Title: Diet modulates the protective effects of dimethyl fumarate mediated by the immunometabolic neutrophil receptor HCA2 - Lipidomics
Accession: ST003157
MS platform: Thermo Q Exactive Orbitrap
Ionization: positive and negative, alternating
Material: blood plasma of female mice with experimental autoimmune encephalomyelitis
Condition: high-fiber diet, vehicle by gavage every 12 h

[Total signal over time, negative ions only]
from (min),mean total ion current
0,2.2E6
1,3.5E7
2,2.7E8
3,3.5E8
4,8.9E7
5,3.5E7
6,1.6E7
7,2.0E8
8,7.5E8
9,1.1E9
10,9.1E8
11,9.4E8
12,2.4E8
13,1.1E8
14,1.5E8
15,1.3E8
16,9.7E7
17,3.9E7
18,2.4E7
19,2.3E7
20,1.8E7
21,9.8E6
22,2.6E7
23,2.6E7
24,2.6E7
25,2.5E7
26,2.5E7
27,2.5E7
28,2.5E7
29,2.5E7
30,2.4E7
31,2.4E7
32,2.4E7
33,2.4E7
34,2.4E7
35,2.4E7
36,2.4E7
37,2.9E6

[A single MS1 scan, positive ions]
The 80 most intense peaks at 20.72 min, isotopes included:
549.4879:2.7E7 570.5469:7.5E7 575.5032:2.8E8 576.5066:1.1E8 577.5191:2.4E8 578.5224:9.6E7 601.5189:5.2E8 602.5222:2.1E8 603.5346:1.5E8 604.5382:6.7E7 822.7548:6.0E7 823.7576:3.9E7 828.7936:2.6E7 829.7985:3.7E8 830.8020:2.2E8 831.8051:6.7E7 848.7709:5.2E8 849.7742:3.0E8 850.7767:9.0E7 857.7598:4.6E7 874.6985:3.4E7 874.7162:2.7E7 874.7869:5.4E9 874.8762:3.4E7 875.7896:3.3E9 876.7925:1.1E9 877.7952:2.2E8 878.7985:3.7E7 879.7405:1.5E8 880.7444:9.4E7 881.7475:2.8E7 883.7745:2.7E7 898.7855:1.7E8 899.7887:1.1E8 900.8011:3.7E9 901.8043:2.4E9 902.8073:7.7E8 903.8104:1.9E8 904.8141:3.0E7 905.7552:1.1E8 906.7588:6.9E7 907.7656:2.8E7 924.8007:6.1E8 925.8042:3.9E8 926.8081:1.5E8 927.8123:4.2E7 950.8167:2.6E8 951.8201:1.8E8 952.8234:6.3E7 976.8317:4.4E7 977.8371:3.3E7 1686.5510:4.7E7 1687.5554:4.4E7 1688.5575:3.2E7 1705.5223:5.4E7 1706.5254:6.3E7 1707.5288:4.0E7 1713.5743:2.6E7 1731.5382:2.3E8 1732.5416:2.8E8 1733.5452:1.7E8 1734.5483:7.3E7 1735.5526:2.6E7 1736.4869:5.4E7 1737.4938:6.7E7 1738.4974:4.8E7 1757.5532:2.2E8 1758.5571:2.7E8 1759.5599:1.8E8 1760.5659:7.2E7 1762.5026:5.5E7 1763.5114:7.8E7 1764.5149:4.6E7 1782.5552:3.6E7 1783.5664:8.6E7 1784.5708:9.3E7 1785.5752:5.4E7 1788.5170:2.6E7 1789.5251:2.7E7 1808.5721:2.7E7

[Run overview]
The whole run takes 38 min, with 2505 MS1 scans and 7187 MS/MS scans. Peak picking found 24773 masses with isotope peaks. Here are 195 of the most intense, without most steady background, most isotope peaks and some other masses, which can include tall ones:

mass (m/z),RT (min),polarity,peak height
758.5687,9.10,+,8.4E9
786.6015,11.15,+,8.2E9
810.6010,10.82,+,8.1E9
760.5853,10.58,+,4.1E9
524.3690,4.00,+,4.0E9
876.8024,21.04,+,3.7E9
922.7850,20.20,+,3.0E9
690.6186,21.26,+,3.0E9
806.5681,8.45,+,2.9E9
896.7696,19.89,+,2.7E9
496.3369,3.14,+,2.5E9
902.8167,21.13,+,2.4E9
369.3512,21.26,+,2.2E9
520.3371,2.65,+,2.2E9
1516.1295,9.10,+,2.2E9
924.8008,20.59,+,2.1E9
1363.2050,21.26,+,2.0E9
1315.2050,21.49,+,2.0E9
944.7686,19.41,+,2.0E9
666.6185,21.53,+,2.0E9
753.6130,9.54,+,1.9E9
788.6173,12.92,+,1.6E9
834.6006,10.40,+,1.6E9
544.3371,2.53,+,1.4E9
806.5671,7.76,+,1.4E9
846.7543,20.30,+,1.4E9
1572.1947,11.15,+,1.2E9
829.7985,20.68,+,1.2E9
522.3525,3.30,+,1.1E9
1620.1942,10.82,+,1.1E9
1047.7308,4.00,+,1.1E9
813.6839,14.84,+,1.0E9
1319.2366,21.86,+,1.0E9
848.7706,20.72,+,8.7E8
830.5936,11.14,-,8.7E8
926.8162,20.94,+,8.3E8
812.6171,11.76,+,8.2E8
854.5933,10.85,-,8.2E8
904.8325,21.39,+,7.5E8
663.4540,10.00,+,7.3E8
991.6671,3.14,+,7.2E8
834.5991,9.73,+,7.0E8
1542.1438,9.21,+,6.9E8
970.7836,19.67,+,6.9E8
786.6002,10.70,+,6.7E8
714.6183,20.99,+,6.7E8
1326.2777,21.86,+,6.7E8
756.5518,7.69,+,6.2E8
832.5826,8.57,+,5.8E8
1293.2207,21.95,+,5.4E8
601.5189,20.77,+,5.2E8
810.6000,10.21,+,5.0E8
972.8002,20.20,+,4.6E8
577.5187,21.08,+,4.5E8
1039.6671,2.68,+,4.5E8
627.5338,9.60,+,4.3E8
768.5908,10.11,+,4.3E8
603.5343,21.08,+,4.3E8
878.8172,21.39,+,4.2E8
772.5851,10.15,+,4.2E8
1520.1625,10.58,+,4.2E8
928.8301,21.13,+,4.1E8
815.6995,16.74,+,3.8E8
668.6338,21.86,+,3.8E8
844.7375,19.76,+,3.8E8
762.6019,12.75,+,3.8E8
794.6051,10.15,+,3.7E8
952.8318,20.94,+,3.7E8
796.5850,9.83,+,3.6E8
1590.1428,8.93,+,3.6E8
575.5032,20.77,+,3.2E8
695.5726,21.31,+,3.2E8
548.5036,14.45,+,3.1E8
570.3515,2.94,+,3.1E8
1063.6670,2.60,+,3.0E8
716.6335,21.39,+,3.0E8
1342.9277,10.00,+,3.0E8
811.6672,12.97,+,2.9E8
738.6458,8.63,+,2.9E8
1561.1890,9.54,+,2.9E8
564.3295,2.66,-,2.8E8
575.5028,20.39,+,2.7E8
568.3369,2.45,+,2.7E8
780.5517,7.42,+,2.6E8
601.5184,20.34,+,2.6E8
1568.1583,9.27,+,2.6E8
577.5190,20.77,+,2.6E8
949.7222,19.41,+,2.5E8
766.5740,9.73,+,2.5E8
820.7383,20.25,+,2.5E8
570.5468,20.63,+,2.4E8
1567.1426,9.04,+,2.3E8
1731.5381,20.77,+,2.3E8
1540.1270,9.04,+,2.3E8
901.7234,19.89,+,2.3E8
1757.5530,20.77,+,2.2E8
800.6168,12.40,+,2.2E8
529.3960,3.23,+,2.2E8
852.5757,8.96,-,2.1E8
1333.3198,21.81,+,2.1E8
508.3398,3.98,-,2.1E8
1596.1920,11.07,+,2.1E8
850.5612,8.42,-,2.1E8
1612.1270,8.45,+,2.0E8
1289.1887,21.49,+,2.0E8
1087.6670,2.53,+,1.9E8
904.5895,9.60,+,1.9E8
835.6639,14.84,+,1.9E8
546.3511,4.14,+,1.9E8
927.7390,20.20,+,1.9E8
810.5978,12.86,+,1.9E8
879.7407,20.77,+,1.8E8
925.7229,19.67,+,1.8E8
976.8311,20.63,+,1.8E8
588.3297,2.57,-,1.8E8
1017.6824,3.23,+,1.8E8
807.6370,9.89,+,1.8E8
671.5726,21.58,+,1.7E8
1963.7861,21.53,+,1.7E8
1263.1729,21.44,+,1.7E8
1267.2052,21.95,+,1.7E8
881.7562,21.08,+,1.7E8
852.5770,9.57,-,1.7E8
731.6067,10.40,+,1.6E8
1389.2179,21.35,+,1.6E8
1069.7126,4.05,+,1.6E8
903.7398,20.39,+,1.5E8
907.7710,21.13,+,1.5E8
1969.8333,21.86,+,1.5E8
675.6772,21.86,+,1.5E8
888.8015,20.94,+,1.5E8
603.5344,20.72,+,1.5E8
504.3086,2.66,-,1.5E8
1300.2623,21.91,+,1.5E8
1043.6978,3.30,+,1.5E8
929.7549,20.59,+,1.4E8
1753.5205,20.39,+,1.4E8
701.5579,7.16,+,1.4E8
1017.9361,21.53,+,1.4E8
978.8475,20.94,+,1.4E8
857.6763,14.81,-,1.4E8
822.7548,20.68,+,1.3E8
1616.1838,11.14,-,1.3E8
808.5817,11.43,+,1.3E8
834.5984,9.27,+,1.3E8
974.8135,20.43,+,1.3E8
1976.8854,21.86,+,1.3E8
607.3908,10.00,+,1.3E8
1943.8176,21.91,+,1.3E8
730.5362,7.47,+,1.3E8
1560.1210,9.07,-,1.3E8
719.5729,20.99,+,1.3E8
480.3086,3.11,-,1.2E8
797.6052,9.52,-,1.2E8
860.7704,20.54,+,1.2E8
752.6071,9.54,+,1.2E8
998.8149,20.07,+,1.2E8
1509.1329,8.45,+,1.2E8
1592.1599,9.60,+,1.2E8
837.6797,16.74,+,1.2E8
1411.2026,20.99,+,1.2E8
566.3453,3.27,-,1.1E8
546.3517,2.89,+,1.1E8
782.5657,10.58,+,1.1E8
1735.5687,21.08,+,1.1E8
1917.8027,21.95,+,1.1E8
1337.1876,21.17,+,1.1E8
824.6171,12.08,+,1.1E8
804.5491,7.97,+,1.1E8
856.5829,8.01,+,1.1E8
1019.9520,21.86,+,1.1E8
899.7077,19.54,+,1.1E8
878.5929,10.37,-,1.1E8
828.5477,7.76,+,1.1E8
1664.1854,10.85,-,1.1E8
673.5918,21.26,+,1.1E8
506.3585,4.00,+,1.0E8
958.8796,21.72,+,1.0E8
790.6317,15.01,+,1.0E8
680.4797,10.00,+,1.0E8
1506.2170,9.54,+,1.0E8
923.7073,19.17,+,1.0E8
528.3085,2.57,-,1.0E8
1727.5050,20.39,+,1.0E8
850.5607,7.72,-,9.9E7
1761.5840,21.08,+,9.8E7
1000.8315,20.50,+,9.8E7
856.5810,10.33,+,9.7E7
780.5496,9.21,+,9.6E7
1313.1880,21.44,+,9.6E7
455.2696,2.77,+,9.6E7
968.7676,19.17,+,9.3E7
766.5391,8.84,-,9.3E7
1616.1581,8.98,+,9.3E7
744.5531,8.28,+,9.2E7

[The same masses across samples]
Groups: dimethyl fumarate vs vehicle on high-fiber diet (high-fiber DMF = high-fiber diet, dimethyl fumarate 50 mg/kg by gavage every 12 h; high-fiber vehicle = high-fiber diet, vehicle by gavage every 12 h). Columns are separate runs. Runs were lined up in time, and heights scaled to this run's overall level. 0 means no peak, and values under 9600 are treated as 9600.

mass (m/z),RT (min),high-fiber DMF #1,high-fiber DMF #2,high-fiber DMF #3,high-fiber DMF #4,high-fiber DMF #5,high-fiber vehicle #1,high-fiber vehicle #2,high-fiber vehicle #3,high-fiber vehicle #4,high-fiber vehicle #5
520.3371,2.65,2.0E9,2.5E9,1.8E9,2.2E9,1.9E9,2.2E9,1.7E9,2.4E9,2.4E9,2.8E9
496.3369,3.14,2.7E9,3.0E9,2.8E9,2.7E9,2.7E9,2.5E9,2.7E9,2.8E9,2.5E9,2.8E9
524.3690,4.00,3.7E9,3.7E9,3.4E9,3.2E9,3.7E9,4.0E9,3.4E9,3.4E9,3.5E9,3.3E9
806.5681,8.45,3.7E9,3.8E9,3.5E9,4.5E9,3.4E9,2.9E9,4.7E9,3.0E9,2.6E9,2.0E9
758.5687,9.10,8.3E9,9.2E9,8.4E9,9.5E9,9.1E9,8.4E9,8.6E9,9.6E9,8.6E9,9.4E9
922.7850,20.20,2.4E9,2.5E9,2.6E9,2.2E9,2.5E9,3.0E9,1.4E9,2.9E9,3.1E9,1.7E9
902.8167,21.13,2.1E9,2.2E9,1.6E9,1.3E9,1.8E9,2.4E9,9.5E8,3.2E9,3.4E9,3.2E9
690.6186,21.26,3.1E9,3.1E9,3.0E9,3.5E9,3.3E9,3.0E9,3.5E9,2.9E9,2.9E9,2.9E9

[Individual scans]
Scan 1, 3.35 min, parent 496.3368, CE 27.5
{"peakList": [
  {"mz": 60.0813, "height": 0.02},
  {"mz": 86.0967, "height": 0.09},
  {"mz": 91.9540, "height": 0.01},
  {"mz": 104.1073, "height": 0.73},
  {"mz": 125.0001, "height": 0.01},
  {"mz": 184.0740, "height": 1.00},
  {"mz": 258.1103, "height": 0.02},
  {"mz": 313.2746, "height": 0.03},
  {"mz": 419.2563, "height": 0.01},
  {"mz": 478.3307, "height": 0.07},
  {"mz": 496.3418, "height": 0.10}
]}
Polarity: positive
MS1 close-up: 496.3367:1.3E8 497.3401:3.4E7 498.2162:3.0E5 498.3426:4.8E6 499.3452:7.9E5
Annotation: Level 3: LPC 16:0 | C24H50NO7P | [M+H]+.
Peak assignments:
86.0967 C5H12N+
104.1073 C5H14NO+
184.0740 C5H15NO4P+
478.3307 C24H49NO6P+ (loss of H2O)
496.3418 C24H51NO7P+ (precursor)

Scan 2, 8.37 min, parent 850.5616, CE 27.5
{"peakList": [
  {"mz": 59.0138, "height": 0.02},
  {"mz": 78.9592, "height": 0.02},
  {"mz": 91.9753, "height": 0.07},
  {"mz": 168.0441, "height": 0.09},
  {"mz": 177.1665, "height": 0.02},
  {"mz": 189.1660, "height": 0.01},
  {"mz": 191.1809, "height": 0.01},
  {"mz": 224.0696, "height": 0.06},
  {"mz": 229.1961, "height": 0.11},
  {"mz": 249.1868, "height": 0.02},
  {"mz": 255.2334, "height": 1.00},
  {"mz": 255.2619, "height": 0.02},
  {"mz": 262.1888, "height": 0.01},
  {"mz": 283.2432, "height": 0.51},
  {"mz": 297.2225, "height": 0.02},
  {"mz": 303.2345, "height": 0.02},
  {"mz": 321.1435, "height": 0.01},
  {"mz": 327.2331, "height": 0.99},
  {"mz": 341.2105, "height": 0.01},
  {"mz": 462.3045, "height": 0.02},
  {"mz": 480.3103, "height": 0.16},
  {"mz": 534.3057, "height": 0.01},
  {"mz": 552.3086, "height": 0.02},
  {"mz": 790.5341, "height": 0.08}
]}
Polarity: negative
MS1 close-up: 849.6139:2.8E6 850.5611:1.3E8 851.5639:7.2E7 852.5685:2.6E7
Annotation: The fragments point to phosphatidylcholine: PC 16:0_22:6, C46H80NO8P, [M+HCOO]-.
Peak assignments:
168.0441 C4H11NO4P-
224.0696 C7H15NO5P-
229.1961 C17H25-
255.2334 C16H31O2-
283.2432 C21H31-

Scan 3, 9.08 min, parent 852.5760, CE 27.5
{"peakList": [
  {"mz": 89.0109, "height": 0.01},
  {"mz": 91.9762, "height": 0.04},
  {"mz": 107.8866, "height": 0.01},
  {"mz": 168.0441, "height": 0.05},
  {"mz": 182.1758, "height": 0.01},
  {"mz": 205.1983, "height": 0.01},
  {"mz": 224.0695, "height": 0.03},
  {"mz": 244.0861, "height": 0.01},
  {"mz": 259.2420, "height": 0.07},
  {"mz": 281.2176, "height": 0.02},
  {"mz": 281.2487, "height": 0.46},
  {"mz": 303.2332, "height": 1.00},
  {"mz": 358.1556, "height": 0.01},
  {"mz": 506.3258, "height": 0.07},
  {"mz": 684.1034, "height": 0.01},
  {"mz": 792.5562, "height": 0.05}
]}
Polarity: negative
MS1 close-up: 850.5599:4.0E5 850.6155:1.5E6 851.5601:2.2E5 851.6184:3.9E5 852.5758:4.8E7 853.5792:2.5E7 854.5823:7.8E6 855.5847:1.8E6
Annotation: [M+HCOO]- of PC 18:1_20:4, C46H82NO8P (rule-based lipid annotation).
Peak assignments:
168.0441 C4H11NO4P-
259.2420 C19H31-
281.2487 C18H33O2-
303.2332 C20H31O2-
506.3258 C25H49NO7P-
792.5562 C45H79NO8P- (loss of C2H4O2)

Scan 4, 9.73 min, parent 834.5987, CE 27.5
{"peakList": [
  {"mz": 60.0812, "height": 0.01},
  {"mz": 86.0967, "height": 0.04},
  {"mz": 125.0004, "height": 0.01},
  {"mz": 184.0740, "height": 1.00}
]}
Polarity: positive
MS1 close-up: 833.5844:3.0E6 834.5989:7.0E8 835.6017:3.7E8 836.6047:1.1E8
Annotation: Lipid PC 40:6 (C48H84NO8P, [M+H]+); chains and positions are not fixed.
Peak assignments:
86.0967 C5H12N+
184.0740 C5H15NO4P+

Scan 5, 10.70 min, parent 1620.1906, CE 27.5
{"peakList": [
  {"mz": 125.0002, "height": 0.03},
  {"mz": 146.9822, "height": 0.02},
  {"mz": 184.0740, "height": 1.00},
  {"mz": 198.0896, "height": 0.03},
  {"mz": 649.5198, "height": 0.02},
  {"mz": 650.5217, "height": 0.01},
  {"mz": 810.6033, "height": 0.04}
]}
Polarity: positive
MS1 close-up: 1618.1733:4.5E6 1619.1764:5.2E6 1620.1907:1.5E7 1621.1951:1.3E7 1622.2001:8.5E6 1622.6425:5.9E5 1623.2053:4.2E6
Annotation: Lipid PC 38:4 (C46H84NO8P, [2M+H]+); chains and positions are not fixed. Another ion of the same compound would help confirm this.
Peak assignments:
184.0740 C5H15NO4P+

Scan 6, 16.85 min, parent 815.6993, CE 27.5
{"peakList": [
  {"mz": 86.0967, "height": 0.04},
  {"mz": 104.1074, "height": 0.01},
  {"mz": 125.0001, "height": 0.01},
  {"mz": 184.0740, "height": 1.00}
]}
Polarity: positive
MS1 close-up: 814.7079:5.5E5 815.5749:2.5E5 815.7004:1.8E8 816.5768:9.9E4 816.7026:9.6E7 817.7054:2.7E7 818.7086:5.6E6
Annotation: Lipid SM 42:1;O2 (C47H95N2O6P, [M+H]+); chains and positions are not fixed.
Peak assignments:
184.0740 C5H15NO4P+

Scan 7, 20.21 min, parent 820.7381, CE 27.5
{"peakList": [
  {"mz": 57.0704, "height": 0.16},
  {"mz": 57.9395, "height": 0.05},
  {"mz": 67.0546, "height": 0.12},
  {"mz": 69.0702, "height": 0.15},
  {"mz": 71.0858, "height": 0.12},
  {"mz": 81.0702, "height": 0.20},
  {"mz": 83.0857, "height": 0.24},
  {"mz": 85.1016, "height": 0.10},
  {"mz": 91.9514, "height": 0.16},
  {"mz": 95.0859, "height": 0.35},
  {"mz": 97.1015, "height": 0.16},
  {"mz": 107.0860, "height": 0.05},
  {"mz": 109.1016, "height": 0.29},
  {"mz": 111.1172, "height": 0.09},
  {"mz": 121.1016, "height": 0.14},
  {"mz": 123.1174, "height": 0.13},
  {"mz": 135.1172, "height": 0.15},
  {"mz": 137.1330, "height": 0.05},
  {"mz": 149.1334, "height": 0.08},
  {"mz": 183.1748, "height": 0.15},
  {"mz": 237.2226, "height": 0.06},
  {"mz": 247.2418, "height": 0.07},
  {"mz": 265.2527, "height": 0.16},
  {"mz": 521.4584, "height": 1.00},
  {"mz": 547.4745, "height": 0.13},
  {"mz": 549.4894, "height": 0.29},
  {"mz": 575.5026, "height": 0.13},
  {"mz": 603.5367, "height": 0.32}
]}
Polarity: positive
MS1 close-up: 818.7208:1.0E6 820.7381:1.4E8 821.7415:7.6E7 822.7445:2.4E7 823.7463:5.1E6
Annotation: Level 3: TG 48:2 | C51H94O6 | [M+NH4]+.
Peak assignments:
57.0704 C4H9+
67.0546 C5H7+
69.0702 C5H9+
71.0858 C5H11+
81.0702 C6H9+
83.0857 C6H11+
85.1016 C6H13+
95.0859 C7H11+
97.1015 C7H13+
107.0860 C8H11+
109.1016 C8H13+
111.1172 C8H15+
121.1016 C9H13+
123.1174 C9H15+
135.1172 C10H15+
137.1330 C10H17+
149.1334 C11H17+
183.1748 C12H23O+
237.2226 C16H29O+
247.2418 C18H31+
265.2527 C18H33O+
521.4584 C33H61O4+
547.4745 C35H63O4+
549.4894 C35H65O4+
575.5026 C37H67O4+
603.5367 C39H71O4+

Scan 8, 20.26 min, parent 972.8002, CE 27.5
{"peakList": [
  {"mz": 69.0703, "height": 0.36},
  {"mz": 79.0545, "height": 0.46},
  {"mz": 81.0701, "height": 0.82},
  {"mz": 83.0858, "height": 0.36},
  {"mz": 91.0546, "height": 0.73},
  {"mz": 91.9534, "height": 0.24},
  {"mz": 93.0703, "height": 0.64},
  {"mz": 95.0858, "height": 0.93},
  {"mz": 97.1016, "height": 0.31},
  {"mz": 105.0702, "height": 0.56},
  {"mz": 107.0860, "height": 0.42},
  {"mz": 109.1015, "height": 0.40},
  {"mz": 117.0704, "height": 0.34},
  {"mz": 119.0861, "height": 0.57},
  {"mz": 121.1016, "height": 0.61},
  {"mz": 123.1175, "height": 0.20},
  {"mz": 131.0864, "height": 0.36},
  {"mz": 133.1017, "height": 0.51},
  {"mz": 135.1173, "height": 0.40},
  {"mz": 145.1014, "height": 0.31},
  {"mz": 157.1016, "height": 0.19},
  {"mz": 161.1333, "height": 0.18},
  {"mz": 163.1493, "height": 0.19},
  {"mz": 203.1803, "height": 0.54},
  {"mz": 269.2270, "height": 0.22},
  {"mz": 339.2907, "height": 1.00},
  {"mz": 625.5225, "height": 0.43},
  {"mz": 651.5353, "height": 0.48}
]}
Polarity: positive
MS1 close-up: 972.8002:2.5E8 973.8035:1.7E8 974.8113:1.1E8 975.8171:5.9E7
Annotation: Lipid: TG 60:10 (C63H102O6, [M+NH4]+).
Peak assignments:
69.0703 C5H9+
79.0545 C6H7+
81.0701 C6H9+
83.0858 C6H11+
91.0546 C7H7+
93.0703 C7H9+
95.0858 C7H11+
97.1016 C7H13+
105.0702 C8H9+
107.0860 C8H11+
109.1015 C8H13+
117.0704 C9H9+
119.0861 C9H11+
121.1016 C9H13+
123.1175 C9H15+
131.0864 C10H11+
133.1017 C10H13+
135.1173 C10H15+
145.1014 C11H13+
157.1016 C12H13+
161.1333 C12H17+
163.1493 C12H19+
203.1803 C15H23+
269.2270 C20H29+
339.2907 C21H39O3+
625.5225 C41H69O4+
651.5353 C43H71O4+

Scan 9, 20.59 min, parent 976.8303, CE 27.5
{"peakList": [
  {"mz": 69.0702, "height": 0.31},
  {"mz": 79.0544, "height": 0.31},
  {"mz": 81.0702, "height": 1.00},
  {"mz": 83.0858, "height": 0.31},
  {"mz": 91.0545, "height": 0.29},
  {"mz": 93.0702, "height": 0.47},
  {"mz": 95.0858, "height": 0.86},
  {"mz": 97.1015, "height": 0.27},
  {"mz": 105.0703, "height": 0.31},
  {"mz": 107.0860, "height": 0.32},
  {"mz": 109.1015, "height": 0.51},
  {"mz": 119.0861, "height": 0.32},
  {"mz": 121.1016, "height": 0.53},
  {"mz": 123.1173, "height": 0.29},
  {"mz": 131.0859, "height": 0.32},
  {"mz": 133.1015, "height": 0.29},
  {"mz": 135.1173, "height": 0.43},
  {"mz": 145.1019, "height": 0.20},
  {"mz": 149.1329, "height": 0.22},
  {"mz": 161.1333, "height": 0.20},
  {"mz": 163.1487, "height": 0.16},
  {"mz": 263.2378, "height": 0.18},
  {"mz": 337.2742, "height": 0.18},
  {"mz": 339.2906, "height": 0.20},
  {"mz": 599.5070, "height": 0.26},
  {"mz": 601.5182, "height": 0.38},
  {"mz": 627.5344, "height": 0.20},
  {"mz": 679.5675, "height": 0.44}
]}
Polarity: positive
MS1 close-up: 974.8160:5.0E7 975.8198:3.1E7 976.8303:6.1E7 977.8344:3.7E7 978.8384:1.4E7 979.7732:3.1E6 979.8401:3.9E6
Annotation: [M+NH4]+ of TG 60:8, C63H106O6 (rule-based lipid annotation).
Peak assignments:
69.0702 C5H9+
79.0544 C6H7+
81.0702 C6H9+
83.0858 C6H11+
91.0545 C7H7+
93.0702 C7H9+
95.0858 C7H11+
97.1015 C7H13+
105.0703 C8H9+
107.0860 C8H11+
109.1015 C8H13+
119.0861 C9H11+
121.1016 C9H13+
123.1173 C9H15+
131.0859 C10H11+
133.1015 C10H13+
135.1173 C10H15+
145.1019 C11H13+
149.1329 C11H17+
161.1333 C12H17+
163.1487 C12H19+
263.2378 C18H31O+
337.2742 C21H37O3+
339.2906 C21H39O3+
599.5070 C39H67O4+
601.5182 C39H69O4+
627.5344 C41H71O4+
679.5675 C45H75O4+

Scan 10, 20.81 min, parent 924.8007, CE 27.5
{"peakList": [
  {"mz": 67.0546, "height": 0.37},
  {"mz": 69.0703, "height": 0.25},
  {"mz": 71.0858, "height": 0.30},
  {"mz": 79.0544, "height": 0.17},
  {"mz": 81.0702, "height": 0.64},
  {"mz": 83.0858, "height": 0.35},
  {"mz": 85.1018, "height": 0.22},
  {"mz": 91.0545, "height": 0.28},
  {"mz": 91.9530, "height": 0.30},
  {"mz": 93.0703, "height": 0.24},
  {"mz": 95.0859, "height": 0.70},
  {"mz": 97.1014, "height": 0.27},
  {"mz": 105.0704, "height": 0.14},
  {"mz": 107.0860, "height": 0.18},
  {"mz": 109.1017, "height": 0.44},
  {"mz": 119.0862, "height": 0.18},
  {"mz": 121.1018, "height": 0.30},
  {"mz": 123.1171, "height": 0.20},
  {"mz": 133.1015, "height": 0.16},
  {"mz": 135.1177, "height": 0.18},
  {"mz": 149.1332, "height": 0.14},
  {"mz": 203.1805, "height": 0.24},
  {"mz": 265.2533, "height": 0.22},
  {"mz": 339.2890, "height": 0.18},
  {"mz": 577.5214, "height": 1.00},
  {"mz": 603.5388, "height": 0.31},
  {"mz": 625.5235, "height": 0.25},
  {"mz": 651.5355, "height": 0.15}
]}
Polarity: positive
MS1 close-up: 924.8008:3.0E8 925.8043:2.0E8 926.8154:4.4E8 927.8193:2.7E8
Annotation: [M+NH4]+ of TG 56:6, C59H102O6 (rule-based lipid annotation).
Peak assignments:
67.0546 C5H7+
69.0703 C5H9+
71.0858 C5H11+
79.0544 C6H7+
81.0702 C6H9+
83.0858 C6H11+
85.1018 C6H13+
91.0545 C7H7+
93.0703 C7H9+
95.0859 C7H11+
97.1014 C7H13+
105.0704 C8H9+
107.0860 C8H11+
109.1017 C8H13+
119.0862 C9H11+
121.1018 C9H13+
123.1171 C9H15+
133.1015 C10H13+
135.1177 C10H15+
149.1332 C11H17+
203.1805 C15H23+
265.2533 C18H33O+
339.2890 C21H39O3+
577.5214 C37H69O4+
603.5388 C39H71O4+
625.5235 C41H69O4+
651.5355 C43H71O4+

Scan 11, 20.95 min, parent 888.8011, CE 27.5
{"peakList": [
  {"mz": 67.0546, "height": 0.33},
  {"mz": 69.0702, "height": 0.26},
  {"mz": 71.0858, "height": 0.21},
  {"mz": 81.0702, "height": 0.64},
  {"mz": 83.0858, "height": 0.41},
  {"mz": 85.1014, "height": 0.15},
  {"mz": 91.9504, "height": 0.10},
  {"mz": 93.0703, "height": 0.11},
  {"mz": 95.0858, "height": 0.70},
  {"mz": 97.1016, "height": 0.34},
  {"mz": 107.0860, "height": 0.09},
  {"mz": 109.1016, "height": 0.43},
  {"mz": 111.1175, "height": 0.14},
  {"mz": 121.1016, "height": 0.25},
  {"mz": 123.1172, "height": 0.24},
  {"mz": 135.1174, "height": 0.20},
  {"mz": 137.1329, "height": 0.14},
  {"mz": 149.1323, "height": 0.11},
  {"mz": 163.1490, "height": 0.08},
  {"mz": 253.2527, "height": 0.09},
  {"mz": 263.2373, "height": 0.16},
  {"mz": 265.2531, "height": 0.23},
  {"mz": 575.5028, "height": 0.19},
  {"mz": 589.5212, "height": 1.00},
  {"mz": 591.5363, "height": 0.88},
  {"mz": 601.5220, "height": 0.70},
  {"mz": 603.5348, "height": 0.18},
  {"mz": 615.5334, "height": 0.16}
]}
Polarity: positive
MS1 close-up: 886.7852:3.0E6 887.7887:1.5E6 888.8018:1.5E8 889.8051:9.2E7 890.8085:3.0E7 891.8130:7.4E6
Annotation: triacylglycerol; TG 53:3; C56H102O6; [M+NH4]+. Only the total of carbons and double bonds is known.
Peak assignments:
67.0546 C5H7+
69.0702 C5H9+
71.0858 C5H11+
81.0702 C6H9+
83.0858 C6H11+
85.1014 C6H13+
93.0703 C7H9+
95.0858 C7H11+
97.1016 C7H13+
107.0860 C8H11+
109.1016 C8H13+
111.1175 C8H15+
121.1016 C9H13+
123.1172 C9H15+
135.1174 C10H15+
137.1329 C10H17+
149.1323 C11H17+
163.1490 C12H19+
253.2527 C17H33O+
263.2373 C18H31O+
265.2531 C18H33O+
575.5028 C37H67O4+
589.5212 C38H69O4+
591.5363 C38H71O4+
601.5220 C39H69O4+
603.5348 C39H71O4+
615.5334 C40H71O4+

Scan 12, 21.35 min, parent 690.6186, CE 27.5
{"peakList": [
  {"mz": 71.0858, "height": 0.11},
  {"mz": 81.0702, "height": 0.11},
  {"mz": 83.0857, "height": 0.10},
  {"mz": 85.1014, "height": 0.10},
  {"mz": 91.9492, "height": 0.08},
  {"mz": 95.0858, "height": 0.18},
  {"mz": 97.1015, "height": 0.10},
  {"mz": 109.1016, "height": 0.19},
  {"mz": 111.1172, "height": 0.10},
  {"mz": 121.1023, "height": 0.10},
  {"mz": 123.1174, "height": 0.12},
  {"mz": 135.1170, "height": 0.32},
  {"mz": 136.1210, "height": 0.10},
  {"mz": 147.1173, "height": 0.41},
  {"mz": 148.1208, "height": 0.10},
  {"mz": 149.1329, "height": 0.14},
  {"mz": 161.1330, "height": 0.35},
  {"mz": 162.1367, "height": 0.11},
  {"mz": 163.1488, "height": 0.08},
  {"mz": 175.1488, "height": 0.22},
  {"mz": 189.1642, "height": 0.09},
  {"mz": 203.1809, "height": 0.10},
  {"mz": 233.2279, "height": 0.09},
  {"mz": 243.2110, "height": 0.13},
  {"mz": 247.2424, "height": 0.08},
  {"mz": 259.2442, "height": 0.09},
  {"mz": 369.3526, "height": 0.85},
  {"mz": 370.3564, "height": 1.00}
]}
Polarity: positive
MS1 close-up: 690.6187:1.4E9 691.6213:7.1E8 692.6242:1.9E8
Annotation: CE 20:4, C47H76O2, [M+NH4]+; cholesteryl ester by its class-specific fragments.
Peak assignments:
71.0858 C5H11+
81.0702 C6H9+
83.0857 C6H11+
85.1014 C6H13+
95.0858 C7H11+
97.1015 C7H13+
109.1016 C8H13+
111.1172 C8H15+
121.1023 C9H13+
123.1174 C9H15+
135.1170 C10H15+
147.1173 C11H15+
149.1329 C11H17+
161.1330 C12H17+
163.1488 C12H19+
175.1488 C13H19+
189.1642 C14H21+
203.1809 C15H23+
233.2279 C17H29+
243.2110 C18H27+
247.2424 C18H31+
259.2442 C19H31+
369.3526 C27H45+

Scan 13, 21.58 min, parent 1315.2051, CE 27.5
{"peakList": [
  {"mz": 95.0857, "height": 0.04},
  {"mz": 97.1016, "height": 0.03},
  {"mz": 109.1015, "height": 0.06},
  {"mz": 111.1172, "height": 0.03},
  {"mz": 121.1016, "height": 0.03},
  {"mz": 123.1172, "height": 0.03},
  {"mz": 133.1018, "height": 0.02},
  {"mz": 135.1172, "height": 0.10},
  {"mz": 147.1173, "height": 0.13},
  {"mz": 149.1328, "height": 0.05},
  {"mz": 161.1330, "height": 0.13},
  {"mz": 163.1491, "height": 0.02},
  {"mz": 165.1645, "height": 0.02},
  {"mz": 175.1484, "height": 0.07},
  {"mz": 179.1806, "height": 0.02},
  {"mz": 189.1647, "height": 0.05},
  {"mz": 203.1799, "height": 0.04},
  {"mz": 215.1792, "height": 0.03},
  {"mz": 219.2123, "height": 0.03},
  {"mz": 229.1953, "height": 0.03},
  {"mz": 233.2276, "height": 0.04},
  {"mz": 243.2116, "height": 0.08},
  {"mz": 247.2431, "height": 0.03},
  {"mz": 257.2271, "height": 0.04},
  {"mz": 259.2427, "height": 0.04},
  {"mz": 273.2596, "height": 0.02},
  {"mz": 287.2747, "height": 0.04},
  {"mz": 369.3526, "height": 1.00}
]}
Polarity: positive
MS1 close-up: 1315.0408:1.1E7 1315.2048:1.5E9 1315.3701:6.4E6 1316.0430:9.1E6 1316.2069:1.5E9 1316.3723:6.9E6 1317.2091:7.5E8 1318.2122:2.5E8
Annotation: Lipid CE 18:2 (C45H76O2, [2M+NH4]+); chains and positions are not fixed. Another ion of the same compound would help confirm this.
Peak assignments:
95.0857 C7H11+
109.1015 C8H13+
135.1172 C10H15+
147.1173 C11H15+
149.1328 C11H17+
161.1330 C12H17+
175.1484 C13H19+
189.1647 C14H21+
233.2276 C17H29+
243.2116 C18H27+
257.2271 C19H29+
259.2427 C19H31+
287.2747 C21H35+
369.3526 C27H45+

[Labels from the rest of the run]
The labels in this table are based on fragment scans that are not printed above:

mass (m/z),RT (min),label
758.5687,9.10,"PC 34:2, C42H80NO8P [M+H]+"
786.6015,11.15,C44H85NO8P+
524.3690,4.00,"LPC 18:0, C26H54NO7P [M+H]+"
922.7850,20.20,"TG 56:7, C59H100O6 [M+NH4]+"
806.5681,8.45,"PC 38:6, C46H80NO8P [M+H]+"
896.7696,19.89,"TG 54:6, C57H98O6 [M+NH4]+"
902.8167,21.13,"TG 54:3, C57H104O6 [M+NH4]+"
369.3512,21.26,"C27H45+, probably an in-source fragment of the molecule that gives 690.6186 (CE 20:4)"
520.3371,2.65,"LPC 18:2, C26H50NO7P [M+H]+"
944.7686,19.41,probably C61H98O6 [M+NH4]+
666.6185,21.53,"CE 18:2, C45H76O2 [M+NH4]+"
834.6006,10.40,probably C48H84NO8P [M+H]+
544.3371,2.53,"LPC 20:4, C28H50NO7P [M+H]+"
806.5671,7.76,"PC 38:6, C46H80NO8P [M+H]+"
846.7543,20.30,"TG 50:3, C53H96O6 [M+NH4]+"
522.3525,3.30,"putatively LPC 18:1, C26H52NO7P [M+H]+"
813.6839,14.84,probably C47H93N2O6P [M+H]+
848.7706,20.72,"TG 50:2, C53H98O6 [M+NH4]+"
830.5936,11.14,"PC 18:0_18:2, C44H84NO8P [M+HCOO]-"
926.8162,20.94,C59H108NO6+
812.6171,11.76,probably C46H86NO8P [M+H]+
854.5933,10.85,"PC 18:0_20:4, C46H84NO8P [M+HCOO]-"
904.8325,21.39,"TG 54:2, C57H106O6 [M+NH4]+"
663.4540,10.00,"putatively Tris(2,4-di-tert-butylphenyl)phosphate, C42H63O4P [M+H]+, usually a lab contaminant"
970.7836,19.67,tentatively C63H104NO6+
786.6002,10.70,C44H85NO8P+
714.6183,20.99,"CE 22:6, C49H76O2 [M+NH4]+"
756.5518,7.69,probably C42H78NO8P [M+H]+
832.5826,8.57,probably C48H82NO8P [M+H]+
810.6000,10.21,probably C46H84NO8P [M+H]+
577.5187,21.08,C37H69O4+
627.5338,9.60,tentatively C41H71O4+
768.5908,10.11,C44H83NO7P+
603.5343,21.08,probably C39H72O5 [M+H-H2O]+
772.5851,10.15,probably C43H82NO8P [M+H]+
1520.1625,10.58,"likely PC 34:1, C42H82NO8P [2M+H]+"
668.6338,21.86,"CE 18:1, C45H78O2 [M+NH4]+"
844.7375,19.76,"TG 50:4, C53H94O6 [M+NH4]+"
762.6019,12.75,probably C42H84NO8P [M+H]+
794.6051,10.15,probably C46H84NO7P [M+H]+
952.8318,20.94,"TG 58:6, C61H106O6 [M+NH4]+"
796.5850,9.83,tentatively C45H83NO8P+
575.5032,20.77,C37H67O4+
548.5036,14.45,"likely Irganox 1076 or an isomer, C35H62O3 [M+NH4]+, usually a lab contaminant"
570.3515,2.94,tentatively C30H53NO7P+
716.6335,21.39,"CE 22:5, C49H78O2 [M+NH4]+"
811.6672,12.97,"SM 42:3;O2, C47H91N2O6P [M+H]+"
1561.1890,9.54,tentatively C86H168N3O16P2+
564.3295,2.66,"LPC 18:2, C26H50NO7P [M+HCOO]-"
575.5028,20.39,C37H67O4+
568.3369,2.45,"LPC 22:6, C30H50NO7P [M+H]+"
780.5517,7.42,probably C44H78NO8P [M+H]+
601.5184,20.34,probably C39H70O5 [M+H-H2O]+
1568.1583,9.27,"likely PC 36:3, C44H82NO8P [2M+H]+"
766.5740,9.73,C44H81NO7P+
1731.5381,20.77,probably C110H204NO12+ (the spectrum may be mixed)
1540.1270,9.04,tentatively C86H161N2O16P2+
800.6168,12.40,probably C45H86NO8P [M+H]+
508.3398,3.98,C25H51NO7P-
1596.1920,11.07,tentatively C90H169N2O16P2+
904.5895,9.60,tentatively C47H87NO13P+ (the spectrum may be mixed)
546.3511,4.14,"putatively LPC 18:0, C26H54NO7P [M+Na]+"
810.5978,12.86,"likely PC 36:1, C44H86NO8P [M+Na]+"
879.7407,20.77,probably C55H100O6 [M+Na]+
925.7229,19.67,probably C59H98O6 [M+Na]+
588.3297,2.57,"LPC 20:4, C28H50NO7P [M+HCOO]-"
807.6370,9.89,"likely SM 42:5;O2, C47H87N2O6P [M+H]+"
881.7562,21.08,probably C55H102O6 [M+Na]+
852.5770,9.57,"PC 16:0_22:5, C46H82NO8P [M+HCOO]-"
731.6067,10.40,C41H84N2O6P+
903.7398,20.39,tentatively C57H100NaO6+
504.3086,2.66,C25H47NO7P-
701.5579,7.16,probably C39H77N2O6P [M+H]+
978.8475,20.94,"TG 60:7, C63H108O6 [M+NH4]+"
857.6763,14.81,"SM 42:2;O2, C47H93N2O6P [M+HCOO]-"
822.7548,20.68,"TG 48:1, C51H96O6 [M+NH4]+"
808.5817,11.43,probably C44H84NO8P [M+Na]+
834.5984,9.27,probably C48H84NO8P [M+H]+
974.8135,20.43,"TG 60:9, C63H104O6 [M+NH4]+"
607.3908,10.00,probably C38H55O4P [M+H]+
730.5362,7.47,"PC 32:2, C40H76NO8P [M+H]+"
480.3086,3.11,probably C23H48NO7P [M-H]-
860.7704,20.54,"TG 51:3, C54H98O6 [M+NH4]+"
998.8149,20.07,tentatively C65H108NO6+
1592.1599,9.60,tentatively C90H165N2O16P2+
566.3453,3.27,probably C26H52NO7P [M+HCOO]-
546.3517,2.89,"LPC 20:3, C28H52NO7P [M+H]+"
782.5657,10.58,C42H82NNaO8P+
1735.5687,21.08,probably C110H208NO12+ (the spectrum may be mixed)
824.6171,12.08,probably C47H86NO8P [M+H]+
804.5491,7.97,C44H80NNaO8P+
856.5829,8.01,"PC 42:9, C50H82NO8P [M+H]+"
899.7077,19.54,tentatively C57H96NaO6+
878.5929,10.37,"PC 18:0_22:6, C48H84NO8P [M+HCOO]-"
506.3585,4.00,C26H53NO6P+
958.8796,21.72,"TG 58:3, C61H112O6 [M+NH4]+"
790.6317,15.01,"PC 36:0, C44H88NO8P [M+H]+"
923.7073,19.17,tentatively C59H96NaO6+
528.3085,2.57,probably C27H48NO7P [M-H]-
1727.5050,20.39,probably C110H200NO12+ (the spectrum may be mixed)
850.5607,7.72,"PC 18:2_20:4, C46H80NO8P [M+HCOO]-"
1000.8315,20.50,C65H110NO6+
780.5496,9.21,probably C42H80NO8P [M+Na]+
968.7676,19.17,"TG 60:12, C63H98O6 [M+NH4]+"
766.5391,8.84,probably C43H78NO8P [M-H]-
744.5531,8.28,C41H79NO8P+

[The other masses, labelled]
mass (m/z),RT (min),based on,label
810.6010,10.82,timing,probably [M+H]+ of the molecule that gives 1620.1942 (likely PC 38:4)
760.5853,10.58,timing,probably [M+H]+ of the molecule that gives 1520.1625 (likely PC 34:1)
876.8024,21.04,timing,probably [M+NH4]+ of the molecule that gives 881.7562 (C55H102O6)
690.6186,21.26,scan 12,"CE 20:4, C47H76O2 [M+NH4]+"
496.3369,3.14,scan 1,"LPC 16:0, C24H50NO7P [M+H]+"
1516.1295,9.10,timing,probably [2M+H]+ of the molecule that gives 758.5687 (PC 34:2)
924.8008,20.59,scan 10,"TG 56:6, C59H102O6 [M+NH4]+"
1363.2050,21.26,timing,probably [2M+NH4]+ of the molecule that gives 690.6186 (CE 20:4)
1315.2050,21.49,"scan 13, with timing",probably [2M+NH4]+ of the molecule that gives 666.6185 (CE 18:2)
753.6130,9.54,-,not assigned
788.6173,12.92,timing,probably [M+H]+ of the molecule that gives 810.5978 (likely PC 36:1)
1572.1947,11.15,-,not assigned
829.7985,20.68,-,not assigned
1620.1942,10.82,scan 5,"likely PC 38:4, C46H84NO8P [2M+H]+"
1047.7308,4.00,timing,probably [2M+H]+ of the molecule that gives 524.3690 (LPC 18:0)
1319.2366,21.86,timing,probably [2M+NH4]+ of the molecule that gives 668.6338 (CE 18:1)
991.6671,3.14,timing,probably [2M+H]+ of the molecule that gives 496.3369 (LPC 16:0)
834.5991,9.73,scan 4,"PC 40:6, C48H84NO8P [M+H]+"
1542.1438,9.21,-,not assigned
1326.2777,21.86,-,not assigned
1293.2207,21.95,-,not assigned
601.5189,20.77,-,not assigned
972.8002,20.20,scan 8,"TG 60:10, C63H102O6 [M+NH4]+"
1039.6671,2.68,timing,probably [2M+H]+ of the molecule that gives 520.3371 (LPC 18:2)
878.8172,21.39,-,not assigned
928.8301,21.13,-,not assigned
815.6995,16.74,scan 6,"SM 42:1;O2, C47H95N2O6P [M+H]+"
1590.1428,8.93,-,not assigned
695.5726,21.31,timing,probably [M+Na]+ of the molecule that gives 690.6186 (CE 20:4)
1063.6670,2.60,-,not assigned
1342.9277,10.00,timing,"probably [2M+NH4]+ of the molecule that gives 663.4540 (putatively Tris(2,4-di-tert-butylphenyl)phosphate), usually a lab contaminant"
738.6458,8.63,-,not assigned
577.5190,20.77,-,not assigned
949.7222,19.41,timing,probably [M+Na]+ of the molecule that gives 944.7686 (C61H98O6)
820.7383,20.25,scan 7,"TG 48:2, C51H94O6 [M+NH4]+"
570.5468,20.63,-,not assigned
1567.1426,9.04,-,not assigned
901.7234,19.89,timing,probably [M+Na]+ of the molecule that gives 896.7696 (TG 54:6)
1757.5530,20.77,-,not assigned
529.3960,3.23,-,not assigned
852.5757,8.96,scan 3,"PC 18:1_20:4, C46H82NO8P [M+HCOO]-"
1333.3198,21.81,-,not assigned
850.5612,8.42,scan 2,"PC 16:0_22:6, C46H80NO8P [M+HCOO]-"
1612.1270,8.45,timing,probably [2M+H]+ of the molecule that gives 806.5681 (PC 38:6)
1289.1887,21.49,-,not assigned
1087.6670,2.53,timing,probably [2M+H]+ of the molecule that gives 544.3371 (LPC 20:4)
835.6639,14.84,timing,probably [M+Na]+ of the molecule that gives 813.6839 (C47H93N2O6P)
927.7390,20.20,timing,probably [M+Na]+ of the molecule that gives 922.7850 (TG 56:7)
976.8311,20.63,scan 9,"TG 60:8, C63H106O6 [M+NH4]+"
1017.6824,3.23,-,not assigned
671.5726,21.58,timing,probably [M+Na]+ of the molecule that gives 666.6185 (CE 18:2)
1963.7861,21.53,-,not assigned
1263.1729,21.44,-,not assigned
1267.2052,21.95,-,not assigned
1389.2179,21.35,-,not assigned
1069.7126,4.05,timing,probably [2M+Na]+ of the molecule that gives 524.3690 (LPC 18:0)
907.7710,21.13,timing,probably [M+Na]+ of the molecule that gives 902.8167 (TG 54:3)
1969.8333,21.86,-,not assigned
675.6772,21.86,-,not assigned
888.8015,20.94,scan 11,"TG 53:3, C56H102O6 [M+NH4]+"
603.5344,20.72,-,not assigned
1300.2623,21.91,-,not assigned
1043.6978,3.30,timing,probably [2M+H]+ of the molecule that gives 522.3525 (putatively LPC 18:1)
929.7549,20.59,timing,probably [M+Na]+ of the molecule that gives 924.8008 (TG 56:6)
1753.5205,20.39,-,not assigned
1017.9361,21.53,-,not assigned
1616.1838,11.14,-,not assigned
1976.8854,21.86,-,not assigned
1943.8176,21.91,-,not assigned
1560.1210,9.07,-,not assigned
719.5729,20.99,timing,probably [M+Na]+ of the molecule that gives 714.6183 (CE 22:6)
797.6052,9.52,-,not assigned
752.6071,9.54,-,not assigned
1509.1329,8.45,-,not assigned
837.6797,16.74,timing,probably [M+Na]+ of the molecule that gives 815.6995 (SM 42:1;O2)
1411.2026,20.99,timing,probably [2M+NH4]+ of the molecule that gives 714.6183 (CE 22:6)
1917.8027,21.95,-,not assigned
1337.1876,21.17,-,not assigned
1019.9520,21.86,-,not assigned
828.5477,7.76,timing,probably [M+Na]+ of the molecule that gives 806.5671 (PC 38:6)
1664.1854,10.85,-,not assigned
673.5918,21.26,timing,probably [M+H]+ of the molecule that gives 690.6186 (CE 20:4)
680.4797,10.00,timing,"probably [M+NH4]+ of the molecule that gives 663.4540 (putatively Tris(2,4-di-tert-butylphenyl)phosphate), usually a lab contaminant"
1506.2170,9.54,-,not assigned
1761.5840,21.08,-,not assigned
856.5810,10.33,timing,probably [M+Na]+ of the molecule that gives 834.6006 (C48H84NO8P)
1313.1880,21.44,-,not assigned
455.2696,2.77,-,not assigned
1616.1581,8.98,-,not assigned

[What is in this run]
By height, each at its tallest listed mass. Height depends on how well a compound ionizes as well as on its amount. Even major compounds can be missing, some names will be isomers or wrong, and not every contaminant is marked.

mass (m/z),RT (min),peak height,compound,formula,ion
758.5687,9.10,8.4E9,PC 34:2,C42H80NO8P,[M+H]+
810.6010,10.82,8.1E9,likely PC 38:4,C46H84NO8P,probably [M+H]+
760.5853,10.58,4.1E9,likely PC 34:1,C42H82NO8P,probably [M+H]+
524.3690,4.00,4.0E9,LPC 18:0,C26H54NO7P,[M+H]+
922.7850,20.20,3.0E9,TG 56:7,C59H100O6,[M+NH4]+
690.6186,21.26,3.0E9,CE 20:4,C47H76O2,[M+NH4]+
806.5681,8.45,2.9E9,PC 38:6,C46H80NO8P,[M+H]+
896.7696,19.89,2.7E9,TG 54:6,C57H98O6,[M+NH4]+
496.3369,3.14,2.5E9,LPC 16:0,C24H50NO7P,[M+H]+
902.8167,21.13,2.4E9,TG 54:3,C57H104O6,[M+NH4]+
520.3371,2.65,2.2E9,LPC 18:2,C26H50NO7P,[M+H]+
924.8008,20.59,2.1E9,TG 56:6,C59H102O6,[M+NH4]+
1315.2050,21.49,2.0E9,CE 18:2,C45H76O2,probably [2M+NH4]+
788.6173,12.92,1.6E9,likely PC 36:1,C44H86NO8P,probably [M+H]+
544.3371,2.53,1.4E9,LPC 20:4,C28H50NO7P,[M+H]+
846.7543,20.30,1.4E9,TG 50:3,C53H96O6,[M+NH4]+
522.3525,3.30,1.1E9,putatively LPC 18:1,C26H52NO7P,[M+H]+
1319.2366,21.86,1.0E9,CE 18:1,C45H78O2,probably [2M+NH4]+
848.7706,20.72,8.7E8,TG 50:2,C53H98O6,[M+NH4]+
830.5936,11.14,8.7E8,PC 18:0_18:2,C44H84NO8P,[M+HCOO]-
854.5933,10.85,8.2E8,PC 18:0_20:4,C46H84NO8P,[M+HCOO]-
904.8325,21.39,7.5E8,TG 54:2,C57H106O6,[M+NH4]+
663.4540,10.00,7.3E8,"putatively Tris(2,4-di-tert-butylphenyl)phosphate, usually a lab contaminant",C42H63O4P,[M+H]+
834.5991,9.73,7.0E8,PC 40:6,C48H84NO8P,[M+H]+
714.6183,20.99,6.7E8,CE 22:6,C49H76O2,[M+NH4]+
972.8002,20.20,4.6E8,TG 60:10,C63H102O6,[M+NH4]+
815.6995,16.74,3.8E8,SM 42:1;O2,C47H95N2O6P,[M+H]+
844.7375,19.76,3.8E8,TG 50:4,C53H94O6,[M+NH4]+
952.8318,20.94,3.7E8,TG 58:6,C61H106O6,[M+NH4]+
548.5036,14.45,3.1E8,"likely Irganox 1076 or an isomer, usually a lab contaminant",C35H62O3,[M+NH4]+
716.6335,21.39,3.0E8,CE 22:5,C49H78O2,[M+NH4]+
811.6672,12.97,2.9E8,SM 42:3;O2,C47H91N2O6P,[M+H]+
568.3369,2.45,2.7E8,LPC 22:6,C30H50NO7P,[M+H]+
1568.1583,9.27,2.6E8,likely PC 36:3,C44H82NO8P,[2M+H]+
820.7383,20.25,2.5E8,TG 48:2,C51H94O6,[M+NH4]+
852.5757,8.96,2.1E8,PC 18:1_20:4,C46H82NO8P,[M+HCOO]-
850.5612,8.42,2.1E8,PC 16:0_22:6,C46H80NO8P,[M+HCOO]-
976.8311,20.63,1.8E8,TG 60:8,C63H106O6,[M+NH4]+
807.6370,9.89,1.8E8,likely SM 42:5;O2,C47H87N2O6P,[M+H]+
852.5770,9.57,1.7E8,PC 16:0_22:5,C46H82NO8P,[M+HCOO]-
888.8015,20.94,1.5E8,TG 53:3,C56H102O6,[M+NH4]+

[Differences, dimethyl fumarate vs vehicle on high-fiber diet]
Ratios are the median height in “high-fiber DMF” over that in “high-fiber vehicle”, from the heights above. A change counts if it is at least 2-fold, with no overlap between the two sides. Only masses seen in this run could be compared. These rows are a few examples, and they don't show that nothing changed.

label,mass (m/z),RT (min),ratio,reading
"PC 38:6, C46H80NO8P [M+H]+",806.5681,8.45,1.3,not clearly different
"LPC 18:0, C26H54NO7P [M+H]+",524.3690,4.00,1.1,not clearly different
"CE 20:4, C47H76O2 [M+NH4]+",690.6186,21.26,1.1,not clearly different
"PC 34:2, C42H80NO8P [M+H]+",758.5687,9.10,1.1,not clearly different
"LPC 16:0, C24H50NO7P [M+H]+",496.3369,3.14,1,not clearly different
"TG 56:7, C59H100O6 [M+NH4]+",922.7850,20.20,0.86,not clearly different
"LPC 18:2, C26H50NO7P [M+H]+",520.3371,2.65,0.83,not clearly different
"TG 54:3, C57H104O6 [M+NH4]+",902.8167,21.13,0.56,not clearly different